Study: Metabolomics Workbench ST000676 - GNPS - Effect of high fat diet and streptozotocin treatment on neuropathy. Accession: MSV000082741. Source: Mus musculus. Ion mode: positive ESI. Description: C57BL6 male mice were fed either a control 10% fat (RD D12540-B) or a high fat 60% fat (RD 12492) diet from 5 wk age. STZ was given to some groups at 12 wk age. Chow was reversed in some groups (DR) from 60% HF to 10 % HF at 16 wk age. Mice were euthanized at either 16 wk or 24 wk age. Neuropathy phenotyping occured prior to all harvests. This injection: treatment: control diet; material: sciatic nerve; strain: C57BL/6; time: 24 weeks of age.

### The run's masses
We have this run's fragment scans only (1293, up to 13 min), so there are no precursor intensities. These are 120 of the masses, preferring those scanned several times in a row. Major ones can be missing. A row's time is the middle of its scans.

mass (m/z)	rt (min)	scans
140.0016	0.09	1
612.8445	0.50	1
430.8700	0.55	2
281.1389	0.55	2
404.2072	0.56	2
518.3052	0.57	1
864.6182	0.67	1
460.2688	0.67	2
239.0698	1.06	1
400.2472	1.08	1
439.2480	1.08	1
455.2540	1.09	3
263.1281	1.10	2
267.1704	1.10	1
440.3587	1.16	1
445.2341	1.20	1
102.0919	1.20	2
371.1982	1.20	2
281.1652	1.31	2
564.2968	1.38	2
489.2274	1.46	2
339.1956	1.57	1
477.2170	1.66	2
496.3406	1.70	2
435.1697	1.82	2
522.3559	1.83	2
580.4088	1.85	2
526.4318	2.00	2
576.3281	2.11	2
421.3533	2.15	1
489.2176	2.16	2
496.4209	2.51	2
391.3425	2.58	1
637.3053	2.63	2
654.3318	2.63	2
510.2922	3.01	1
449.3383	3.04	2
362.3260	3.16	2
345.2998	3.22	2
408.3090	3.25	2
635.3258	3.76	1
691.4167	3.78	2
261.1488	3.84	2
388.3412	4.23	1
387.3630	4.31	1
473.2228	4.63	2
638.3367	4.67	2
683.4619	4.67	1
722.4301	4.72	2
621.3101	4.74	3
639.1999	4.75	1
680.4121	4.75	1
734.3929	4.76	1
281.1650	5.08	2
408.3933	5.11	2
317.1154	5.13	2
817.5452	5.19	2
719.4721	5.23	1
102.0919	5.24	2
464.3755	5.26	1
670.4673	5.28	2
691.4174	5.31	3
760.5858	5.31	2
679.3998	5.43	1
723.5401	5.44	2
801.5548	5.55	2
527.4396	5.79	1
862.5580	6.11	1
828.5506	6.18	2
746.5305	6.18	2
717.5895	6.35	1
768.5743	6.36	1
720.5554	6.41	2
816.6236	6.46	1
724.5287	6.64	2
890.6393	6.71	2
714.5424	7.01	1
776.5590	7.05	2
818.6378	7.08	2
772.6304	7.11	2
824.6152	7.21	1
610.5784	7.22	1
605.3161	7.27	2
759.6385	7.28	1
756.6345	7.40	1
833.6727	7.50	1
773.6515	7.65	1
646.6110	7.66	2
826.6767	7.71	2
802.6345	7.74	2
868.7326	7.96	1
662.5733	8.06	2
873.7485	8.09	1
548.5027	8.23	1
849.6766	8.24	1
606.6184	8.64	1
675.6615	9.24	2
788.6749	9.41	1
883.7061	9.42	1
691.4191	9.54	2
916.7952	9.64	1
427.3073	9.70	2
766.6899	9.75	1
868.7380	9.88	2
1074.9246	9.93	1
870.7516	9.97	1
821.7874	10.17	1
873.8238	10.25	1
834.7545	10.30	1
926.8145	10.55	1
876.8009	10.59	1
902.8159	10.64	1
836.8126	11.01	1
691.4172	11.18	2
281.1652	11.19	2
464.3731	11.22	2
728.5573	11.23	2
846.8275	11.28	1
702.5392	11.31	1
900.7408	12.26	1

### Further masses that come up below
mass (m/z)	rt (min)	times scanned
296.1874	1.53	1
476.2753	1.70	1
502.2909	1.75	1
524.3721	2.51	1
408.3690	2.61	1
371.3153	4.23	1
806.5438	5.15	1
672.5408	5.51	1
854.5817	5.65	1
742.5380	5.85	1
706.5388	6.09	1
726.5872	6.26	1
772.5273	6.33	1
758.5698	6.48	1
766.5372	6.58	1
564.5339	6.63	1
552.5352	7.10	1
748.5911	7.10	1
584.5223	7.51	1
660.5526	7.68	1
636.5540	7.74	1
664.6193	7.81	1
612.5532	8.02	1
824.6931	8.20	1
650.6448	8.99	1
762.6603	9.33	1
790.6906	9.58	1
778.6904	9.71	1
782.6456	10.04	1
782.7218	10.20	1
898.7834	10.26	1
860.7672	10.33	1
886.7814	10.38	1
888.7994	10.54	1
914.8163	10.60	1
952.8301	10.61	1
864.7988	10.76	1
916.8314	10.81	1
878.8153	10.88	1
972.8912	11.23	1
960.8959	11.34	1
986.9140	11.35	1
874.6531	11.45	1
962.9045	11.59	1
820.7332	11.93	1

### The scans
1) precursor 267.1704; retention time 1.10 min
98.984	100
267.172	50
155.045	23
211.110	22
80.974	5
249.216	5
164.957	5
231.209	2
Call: Fragments: 211.110 C8H20O4P+, 98.984 H4O4P+, 80.974 H2O3P+. C12H27O4P, seen as [M+H]+; assigned to Tributyl phosphate, CCCCOP(=O)(OCCCC)OCCCC. Estimated probability 0.92.
Possible structures for C12H27O4P [M+H]+ (probability): 0.92 Tributyl phosphate, CCCCOP(=O)(OCCCC)OCCCC; 0.08 something else

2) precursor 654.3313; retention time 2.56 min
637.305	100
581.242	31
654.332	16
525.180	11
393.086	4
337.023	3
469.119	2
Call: Fragment formulas: 637.305 C33H51O8P2+, 581.242 C29H43O8P2+, 525.180 C25H35O8P2+. [M+NH4]+ of C33H50O8P2; best candidate, uncertain: CC(C)(C)c1ccc(OP2(=O)OCC3(CO2)COP(=O)(Oc2ccc(C(C)(C)C)cc2C(C)(C)C)OC3)c(C(C)(C)C)c1. Estimated probability 0.63.
Possible structures for C33H50O8P2 [M+NH4]+ (probability): 0.63 CC(C)(C)c1ccc(OP2(=O)OCC3(CO2)COP(=O)(Oc2ccc(C(C)(C)C)cc2C(C)(C)C)OC3)c(C(C)(C)C)c1; 0.37 something else

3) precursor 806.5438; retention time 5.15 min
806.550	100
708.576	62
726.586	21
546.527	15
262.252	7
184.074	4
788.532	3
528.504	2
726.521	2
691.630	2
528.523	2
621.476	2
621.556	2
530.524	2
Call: Fragments: 726.586 C42H80NO8+, 708.576 C42H78NO7+, 546.527 C36H68NO2+, 262.252 C18H32N+. Tentatively the lipid SHexCer 36:2;O2 (C42H79NO11S, [M+H]+). Estimated probability 0.52.

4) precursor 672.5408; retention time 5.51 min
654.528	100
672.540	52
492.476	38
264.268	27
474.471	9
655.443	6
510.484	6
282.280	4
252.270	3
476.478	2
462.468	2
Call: Assigned ions: 654.528 C38H72NO7+, 492.476 C32H62NO2+, 264.268 C18H34N+. Probably HexCer 32:1;O2, C38H73NO8, as [M+H]+. Estimated probability 0.80.

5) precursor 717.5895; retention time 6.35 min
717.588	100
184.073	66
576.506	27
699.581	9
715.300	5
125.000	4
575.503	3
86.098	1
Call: Assigned product ions: 699.581 C40H80N2O5P+, 184.073 C5H15NO4P+, 125.000 C2H6O4P+. [M+H]+ of SM 35:1;O2, C40H81N2O6P (rule-based lipid annotation).

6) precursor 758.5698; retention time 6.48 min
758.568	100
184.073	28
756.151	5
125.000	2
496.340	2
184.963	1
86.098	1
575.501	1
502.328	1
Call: Fragments: 184.073 C5H15NO4P+, 125.000 C2H6O4P+. Level 3: PC 34:2 | C42H80NO8P | [M+H]+.

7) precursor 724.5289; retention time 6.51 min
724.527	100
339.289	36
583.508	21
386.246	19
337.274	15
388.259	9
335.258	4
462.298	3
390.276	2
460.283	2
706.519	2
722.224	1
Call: Assigned ions: 583.508 C39H67O3+, 339.289 C21H39O3+. Tentatively the lipid PE O-36:5 (C41H74NO7P, [M+H]+). Estimated probability 0.64.

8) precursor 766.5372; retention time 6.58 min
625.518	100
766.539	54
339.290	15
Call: Fragments are those of a phosphatidylethanolamine. Mass fits PE 38:5, C43H76NO8P, as [M+H]+. Sum composition; the individual chains are not resolved.

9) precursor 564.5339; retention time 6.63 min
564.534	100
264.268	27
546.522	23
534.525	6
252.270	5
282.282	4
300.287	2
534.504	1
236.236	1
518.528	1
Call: Assigned product ions: 546.522 C36H68NO2+, 534.525 C35H68NO2+, 264.268 C18H34N+, 252.270 C17H34N+. Lipid: Cer 18:1;O2/18:1 (C36H69NO3, [M+H]+).

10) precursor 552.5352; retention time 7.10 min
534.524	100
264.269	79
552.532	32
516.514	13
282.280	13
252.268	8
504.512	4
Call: Fragments: 534.524 C35H68NO2+, 516.514 C35H66NO+, 282.280 C18H36NO+, 264.269 C18H34N+, 252.268 C17H34N+. The fragments point to ceramide: Cer 18:1;O2/17:0, C35H69NO3, [M+H]+. Double-bond positions are not determined.

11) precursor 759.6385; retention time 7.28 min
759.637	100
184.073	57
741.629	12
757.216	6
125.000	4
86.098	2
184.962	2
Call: Assigned ions: 741.629 C43H86N2O5P+, 184.073 C5H15NO4P+, 125.000 C2H6O4P+. sphingomyelin; SM 38:1;O2; C43H87N2O6P; [M+H]+. Sum composition; the individual chains are not resolved.

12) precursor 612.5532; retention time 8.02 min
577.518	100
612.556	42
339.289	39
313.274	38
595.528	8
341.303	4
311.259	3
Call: Fragments: 577.518 C37H69O4+, 339.289 C21H39O3+, 313.274 C19H37O3+. [M+NH4]+ of DG 16:0_18:1, C37H70O5 (rule-based lipid annotation).

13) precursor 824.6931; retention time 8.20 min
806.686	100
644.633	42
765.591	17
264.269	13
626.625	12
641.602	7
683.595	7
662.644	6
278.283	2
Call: Peaks explained: 806.686 C49H92NO7+, 644.633 C43H82NO2+. Lipid HexCer 43:2;O2 (C49H93NO8, [M+H]+); chains and positions are not fixed. Estimated probability 0.99.

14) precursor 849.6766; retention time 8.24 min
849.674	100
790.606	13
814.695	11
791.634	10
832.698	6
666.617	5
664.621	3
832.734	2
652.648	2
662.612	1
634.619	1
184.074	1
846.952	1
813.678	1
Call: Probably SM 43:2;O2, C48H95N2O6P, as [M+Na]+. A better scan would help confirm this. Estimated probability 0.78.

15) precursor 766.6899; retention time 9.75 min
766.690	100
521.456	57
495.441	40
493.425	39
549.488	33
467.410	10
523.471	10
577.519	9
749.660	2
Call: Lipid: TG 44:1 (C47H88O6, [M+NH4]+).

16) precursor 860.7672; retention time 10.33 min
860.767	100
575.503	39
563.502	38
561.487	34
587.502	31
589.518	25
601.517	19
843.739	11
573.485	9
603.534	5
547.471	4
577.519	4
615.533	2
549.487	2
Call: Fragments: 575.503 C37H67O4+, 563.502 C36H67O4+, 561.487 C36H65O4+. Lipid: TG 51:3 (C54H98O6, [M+NH4]+). Sum composition; the individual chains are not resolved.

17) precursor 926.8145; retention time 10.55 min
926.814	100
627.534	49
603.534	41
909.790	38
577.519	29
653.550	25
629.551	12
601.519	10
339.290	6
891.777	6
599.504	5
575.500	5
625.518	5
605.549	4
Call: Peaks explained: 627.534 C41H71O4+, 603.534 C39H71O4+. Lipid: TG 56:5 (C59H104O6, [M+NH4]+).

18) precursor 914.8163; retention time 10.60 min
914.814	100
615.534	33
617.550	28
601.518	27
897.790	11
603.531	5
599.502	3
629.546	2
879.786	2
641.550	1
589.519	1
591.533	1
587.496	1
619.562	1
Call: Fragment formulas: 617.550 C40H73O4+, 615.534 C40H71O4+, 601.518 C39H69O4+. Level 3: TG 55:4 | C58H104O6 | [M+NH4]+. Only the total of carbons and double bonds is known.

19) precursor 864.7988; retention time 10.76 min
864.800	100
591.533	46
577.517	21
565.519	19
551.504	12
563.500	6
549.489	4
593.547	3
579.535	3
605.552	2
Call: Assigned product ions: 591.533 C38H71O4+, 577.517 C37H69O4+. Level 3: TG 51:1 | C54H102O6 | [M+NH4]+. Sum composition; the individual chains are not resolved.

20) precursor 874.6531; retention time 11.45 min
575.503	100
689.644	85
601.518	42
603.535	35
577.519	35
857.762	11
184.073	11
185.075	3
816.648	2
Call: Assigned product ions: 689.644 C45H85O4+, 601.518 C39H69O4+, 575.503 C37H67O4+. Fragments are those of a phosphatidylserine. Mass fits PS 42:1, C48H92NO10P, as [M+H]+.

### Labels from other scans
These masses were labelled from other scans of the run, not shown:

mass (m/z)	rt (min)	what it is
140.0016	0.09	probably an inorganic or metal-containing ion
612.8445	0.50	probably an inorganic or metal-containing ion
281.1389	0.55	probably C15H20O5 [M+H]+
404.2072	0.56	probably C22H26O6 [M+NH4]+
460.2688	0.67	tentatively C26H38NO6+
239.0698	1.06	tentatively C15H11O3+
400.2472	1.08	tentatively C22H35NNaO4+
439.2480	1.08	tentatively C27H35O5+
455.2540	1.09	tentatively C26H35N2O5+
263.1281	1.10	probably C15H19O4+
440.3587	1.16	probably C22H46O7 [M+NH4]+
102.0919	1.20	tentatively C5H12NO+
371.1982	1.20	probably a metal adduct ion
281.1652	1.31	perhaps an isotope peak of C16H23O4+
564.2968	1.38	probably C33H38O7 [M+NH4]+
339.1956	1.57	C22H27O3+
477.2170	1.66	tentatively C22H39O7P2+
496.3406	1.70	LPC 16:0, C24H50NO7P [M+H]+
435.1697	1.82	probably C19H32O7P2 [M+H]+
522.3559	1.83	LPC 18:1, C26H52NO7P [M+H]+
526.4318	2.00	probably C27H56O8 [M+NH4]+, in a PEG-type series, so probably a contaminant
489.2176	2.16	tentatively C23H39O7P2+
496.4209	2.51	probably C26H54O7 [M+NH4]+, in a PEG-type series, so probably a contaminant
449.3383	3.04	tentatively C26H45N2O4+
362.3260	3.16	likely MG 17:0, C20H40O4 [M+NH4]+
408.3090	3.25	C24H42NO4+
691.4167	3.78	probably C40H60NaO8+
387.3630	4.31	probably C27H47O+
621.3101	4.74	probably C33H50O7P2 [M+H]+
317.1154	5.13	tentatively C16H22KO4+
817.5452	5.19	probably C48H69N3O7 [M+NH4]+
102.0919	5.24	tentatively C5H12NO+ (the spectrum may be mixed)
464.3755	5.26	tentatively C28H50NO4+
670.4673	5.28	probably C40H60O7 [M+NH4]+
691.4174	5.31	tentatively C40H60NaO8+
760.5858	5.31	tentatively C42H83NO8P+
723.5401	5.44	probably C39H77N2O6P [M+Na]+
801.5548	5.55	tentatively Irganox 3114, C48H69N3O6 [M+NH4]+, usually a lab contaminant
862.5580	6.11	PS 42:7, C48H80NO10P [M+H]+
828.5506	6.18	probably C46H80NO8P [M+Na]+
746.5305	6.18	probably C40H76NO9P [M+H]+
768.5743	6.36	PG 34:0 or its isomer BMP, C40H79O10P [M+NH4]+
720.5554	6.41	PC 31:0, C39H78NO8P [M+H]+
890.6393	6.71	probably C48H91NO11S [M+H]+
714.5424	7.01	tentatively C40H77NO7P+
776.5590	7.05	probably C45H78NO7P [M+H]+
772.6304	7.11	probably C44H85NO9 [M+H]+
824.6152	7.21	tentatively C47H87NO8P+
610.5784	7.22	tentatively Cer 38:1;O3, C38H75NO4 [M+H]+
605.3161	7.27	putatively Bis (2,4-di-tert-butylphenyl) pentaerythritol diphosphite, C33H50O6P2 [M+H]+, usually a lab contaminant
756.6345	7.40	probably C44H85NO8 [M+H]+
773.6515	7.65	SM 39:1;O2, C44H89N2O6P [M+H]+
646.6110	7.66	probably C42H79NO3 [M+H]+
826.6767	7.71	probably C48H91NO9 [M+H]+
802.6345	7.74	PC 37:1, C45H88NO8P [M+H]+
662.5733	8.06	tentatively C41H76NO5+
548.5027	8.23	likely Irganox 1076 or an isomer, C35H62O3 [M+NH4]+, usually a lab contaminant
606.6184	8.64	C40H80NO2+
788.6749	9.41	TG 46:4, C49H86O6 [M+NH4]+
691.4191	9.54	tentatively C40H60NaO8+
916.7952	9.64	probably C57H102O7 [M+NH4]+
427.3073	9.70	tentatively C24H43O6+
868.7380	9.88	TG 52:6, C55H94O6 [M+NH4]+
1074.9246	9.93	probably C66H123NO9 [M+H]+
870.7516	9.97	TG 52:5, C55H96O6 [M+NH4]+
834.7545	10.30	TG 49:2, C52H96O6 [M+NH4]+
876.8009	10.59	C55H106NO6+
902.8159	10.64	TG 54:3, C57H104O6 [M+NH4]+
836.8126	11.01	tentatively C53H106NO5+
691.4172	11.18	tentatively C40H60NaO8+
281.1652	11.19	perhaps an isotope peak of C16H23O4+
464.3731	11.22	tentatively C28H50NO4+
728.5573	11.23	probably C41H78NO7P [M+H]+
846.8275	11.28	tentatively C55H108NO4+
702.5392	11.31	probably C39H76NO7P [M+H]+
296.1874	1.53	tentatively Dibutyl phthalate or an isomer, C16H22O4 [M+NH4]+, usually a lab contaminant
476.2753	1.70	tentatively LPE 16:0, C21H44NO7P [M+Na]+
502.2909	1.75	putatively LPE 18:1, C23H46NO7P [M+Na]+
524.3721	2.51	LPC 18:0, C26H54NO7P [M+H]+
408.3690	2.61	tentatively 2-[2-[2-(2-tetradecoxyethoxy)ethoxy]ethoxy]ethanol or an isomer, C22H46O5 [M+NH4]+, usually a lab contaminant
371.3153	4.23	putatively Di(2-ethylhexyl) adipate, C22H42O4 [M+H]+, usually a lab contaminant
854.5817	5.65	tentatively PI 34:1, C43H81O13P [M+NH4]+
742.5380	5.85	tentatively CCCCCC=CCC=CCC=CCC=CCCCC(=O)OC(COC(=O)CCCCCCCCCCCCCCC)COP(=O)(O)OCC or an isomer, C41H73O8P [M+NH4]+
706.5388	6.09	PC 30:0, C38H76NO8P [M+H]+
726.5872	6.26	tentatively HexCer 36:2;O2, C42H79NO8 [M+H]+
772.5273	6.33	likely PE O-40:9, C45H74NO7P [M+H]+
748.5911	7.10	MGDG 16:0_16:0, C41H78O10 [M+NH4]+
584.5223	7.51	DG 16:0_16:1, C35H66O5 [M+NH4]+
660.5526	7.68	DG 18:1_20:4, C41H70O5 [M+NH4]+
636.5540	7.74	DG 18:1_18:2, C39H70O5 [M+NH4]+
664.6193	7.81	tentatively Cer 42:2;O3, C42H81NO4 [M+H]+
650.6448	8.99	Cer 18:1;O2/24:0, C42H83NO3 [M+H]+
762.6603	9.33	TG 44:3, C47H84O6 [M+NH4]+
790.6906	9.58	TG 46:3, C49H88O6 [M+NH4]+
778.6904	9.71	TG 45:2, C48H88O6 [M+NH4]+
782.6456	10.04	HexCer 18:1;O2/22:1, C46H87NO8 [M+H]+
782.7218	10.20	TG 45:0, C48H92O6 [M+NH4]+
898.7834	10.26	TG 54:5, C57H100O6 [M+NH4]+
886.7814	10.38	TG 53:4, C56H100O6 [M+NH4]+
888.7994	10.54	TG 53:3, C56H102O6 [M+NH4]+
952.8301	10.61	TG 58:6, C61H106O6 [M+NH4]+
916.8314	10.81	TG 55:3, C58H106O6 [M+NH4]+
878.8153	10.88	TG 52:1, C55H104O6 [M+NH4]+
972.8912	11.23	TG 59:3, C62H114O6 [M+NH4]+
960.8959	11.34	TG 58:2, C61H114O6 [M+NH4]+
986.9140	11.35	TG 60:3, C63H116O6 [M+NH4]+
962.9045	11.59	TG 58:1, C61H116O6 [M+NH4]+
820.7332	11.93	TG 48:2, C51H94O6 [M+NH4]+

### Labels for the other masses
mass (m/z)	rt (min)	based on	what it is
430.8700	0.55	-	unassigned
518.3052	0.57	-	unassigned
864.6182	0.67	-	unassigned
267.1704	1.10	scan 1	Tributyl phosphate, C12H27O4P [M+H]+, usually a lab contaminant
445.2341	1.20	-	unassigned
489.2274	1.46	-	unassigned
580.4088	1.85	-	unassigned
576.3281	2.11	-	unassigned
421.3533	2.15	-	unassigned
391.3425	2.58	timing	probably [M+H]+ of the molecule that gives 408.3690 (C22H46O5), usually a lab contaminant
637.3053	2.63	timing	probably [M+H]+ of the molecule that gives 654.3318 (C33H50O8P2), usually a lab contaminant
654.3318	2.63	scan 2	tentatively CC(C)(C)c1ccc(OP2(=O)OCC3(CO2)COP(=O)(Oc2ccc(C(C)(C)C)cc2C(C)(C)C)OC3)c(C(C)(C)C)c1, C33H50O8P2 [M+NH4]+, usually a lab contaminant
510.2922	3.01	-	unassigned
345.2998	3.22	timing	probably [M+H]+ of the molecule that gives 362.3260 (likely MG 17:0)
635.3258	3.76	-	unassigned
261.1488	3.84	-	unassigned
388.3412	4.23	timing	probably [M+NH4]+ of the molecule that gives 371.3153 (putatively Di(2-ethylhexyl) adipate), usually a lab contaminant
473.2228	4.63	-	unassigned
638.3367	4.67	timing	probably [M+NH4]+ of the molecule that gives 621.3101 (C33H50O7P2)
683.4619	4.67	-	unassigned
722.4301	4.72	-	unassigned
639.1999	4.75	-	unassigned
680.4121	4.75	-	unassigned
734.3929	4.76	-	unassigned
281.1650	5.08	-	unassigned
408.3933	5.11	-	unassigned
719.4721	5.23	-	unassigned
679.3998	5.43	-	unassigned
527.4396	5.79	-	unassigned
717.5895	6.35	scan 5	SM 35:1;O2, C40H81N2O6P [M+H]+
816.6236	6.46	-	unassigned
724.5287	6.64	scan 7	tentatively PE O-36:5, C41H74NO7P [M+H]+
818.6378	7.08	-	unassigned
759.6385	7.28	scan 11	SM 38:1;O2, C43H87N2O6P [M+H]+
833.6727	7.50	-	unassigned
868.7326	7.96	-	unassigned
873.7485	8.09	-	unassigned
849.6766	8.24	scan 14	likely SM 43:2;O2, C48H95N2O6P [M+Na]+
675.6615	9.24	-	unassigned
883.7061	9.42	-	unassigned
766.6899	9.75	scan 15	TG 44:1, C47H88O6 [M+NH4]+
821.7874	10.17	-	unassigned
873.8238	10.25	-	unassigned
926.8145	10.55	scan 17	TG 56:5, C59H104O6 [M+NH4]+
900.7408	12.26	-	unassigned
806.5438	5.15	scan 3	tentatively SHexCer 36:2;O2, C42H79NO11S [M+H]+
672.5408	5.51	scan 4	likely HexCer 32:1;O2, C38H73NO8 [M+H]+
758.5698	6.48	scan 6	PC 34:2, C42H80NO8P [M+H]+
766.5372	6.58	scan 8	PE 38:5, C43H76NO8P [M+H]+
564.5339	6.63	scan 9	Cer 18:1;O2/18:1, C36H69NO3 [M+H]+
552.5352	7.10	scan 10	Cer 18:1;O2/17:0, C35H69NO3 [M+H]+
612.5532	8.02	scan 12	DG 16:0_18:1, C37H70O5 [M+NH4]+
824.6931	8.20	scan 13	HexCer 43:2;O2, C49H93NO8 [M+H]+
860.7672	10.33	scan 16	TG 51:3, C54H98O6 [M+NH4]+
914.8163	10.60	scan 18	TG 55:4, C58H104O6 [M+NH4]+
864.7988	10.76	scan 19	TG 51:1, C54H102O6 [M+NH4]+
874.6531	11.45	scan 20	PS 42:1, C48H92NO10P [M+H]+

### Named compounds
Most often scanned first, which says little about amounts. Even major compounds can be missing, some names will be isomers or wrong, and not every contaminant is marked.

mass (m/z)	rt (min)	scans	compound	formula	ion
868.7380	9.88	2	TG 52:6	C55H94O6	[M+NH4]+
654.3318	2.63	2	tentatively CC(C)(C)c1ccc(OP2(=O)OCC3(CO2)COP(=O)(Oc2ccc(C(C)(C)C)cc2C(C)(C)C)OC3)c(C(C)(C)C)c1, usually a lab contaminant	C33H50O8P2	[M+NH4]+
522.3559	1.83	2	LPC 18:1	C26H52NO7P	[M+H]+
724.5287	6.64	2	tentatively PE O-36:5	C41H74NO7P	[M+H]+
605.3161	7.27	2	putatively Bis (2,4-di-tert-butylphenyl) pentaerythritol diphosphite, usually a lab contaminant	C33H50O6P2	[M+H]+
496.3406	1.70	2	LPC 16:0	C24H50NO7P	[M+H]+
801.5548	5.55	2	tentatively Irganox 3114, usually a lab contaminant	C48H69N3O6	[M+NH4]+
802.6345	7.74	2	PC 37:1	C45H88NO8P	[M+H]+
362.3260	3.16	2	likely MG 17:0	C20H40O4	[M+NH4]+
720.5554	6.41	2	PC 31:0	C39H78NO8P	[M+H]+
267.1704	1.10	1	Tributyl phosphate, usually a lab contaminant	C12H27O4P	[M+H]+
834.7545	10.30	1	TG 49:2	C52H96O6	[M+NH4]+
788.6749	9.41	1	TG 46:4	C49H86O6	[M+NH4]+
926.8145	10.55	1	TG 56:5	C59H104O6	[M+NH4]+
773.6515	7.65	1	SM 39:1;O2	C44H89N2O6P	[M+H]+
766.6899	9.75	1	TG 44:1	C47H88O6	[M+NH4]+
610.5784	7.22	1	tentatively Cer 38:1;O3	C38H75NO4	[M+H]+
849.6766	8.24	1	likely SM 43:2;O2	C48H95N2O6P	[M+Na]+
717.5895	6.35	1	SM 35:1;O2	C40H81N2O6P	[M+H]+
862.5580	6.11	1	PS 42:7	C48H80NO10P	[M+H]+
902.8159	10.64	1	TG 54:3	C57H104O6	[M+NH4]+
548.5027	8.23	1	likely Irganox 1076 or an isomer, usually a lab contaminant	C35H62O3	[M+NH4]+
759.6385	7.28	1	SM 38:1;O2	C43H87N2O6P	[M+H]+
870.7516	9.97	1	TG 52:5	C55H96O6	[M+NH4]+
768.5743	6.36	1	PG 34:0 or its isomer BMP	C40H79O10P	[M+NH4]+
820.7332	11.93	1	TG 48:2	C51H94O6	[M+NH4]+
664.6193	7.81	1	tentatively Cer 42:2;O3	C42H81NO4	[M+H]+
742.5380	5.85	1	tentatively CCCCCC=CCC=CCC=CCC=CCCCC(=O)OC(COC(=O)CCCCCCCCCCCCCCC)COP(=O)(O)OCC or an isomer	C41H73O8P	[M+NH4]+
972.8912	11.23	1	TG 59:3	C62H114O6	[M+NH4]+
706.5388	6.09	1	PC 30:0	C38H76NO8P	[M+H]+
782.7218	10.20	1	TG 45:0	C48H92O6	[M+NH4]+
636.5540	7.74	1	DG 18:1_18:2	C39H70O5	[M+NH4]+
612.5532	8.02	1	DG 16:0_18:1	C37H70O5	[M+NH4]+
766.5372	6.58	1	PE 38:5	C43H76NO8P	[M+H]+
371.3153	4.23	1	putatively Di(2-ethylhexyl) adipate, usually a lab contaminant	C22H42O4	[M+H]+
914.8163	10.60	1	TG 55:4	C58H104O6	[M+NH4]+
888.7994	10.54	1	TG 53:3	C56H102O6	[M+NH4]+
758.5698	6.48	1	PC 34:2	C42H80NO8P	[M+H]+
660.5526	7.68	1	DG 18:1_20:4	C41H70O5	[M+NH4]+
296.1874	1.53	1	tentatively Dibutyl phthalate or an isomer, usually a lab contaminant	C16H22O4	[M+NH4]+
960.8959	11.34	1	TG 58:2	C61H114O6	[M+NH4]+
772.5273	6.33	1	likely PE O-40:9	C45H74NO7P	[M+H]+
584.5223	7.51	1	DG 16:0_16:1	C35H66O5	[M+NH4]+
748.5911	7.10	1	MGDG 16:0_16:0	C41H78O10	[M+NH4]+
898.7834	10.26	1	TG 54:5	C57H100O6	[M+NH4]+
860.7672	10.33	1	TG 51:3	C54H98O6	[M+NH4]+
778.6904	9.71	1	TG 45:2	C48H88O6	[M+NH4]+
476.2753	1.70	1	tentatively LPE 16:0	C21H44NO7P	[M+Na]+
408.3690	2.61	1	tentatively 2-[2-[2-(2-tetradecoxyethoxy)ethoxy]ethoxy]ethanol or an isomer, usually a lab contaminant	C22H46O5	[M+NH4]+
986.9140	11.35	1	TG 60:3	C63H116O6	[M+NH4]+
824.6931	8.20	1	HexCer 43:2;O2	C49H93NO8	[M+H]+
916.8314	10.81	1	TG 55:3	C58H106O6	[M+NH4]+
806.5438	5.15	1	tentatively SHexCer 36:2;O2	C42H79NO11S	[M+H]+
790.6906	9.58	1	TG 46:3	C49H88O6	[M+NH4]+
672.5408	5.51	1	likely HexCer 32:1;O2	C38H73NO8	[M+H]+
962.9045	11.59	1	TG 58:1	C61H116O6	[M+NH4]+
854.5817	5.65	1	tentatively PI 34:1	C43H81O13P	[M+NH4]+
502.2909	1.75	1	putatively LPE 18:1	C23H46NO7P	[M+Na]+
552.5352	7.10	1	Cer 18:1;O2/17:0	C35H69NO3	[M+H]+
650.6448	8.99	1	Cer 18:1;O2/24:0	C42H83NO3	[M+H]+
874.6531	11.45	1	PS 42:1	C48H92NO10P	[M+H]+
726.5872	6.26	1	tentatively HexCer 36:2;O2	C42H79NO8	[M+H]+
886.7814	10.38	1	TG 53:4	C56H100O6	[M+NH4]+
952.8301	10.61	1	TG 58:6	C61H106O6	[M+NH4]+
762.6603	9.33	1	TG 44:3	C47H84O6	[M+NH4]+
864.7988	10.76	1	TG 51:1	C54H102O6	[M+NH4]+
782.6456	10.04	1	HexCer 18:1;O2/22:1	C46H87NO8	[M+H]+
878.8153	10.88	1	TG 52:1	C55H104O6	[M+NH4]+
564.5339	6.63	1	Cer 18:1;O2/18:1	C36H69NO3	[M+H]+
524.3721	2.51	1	LPC 18:0	C26H54NO7P	[M+H]+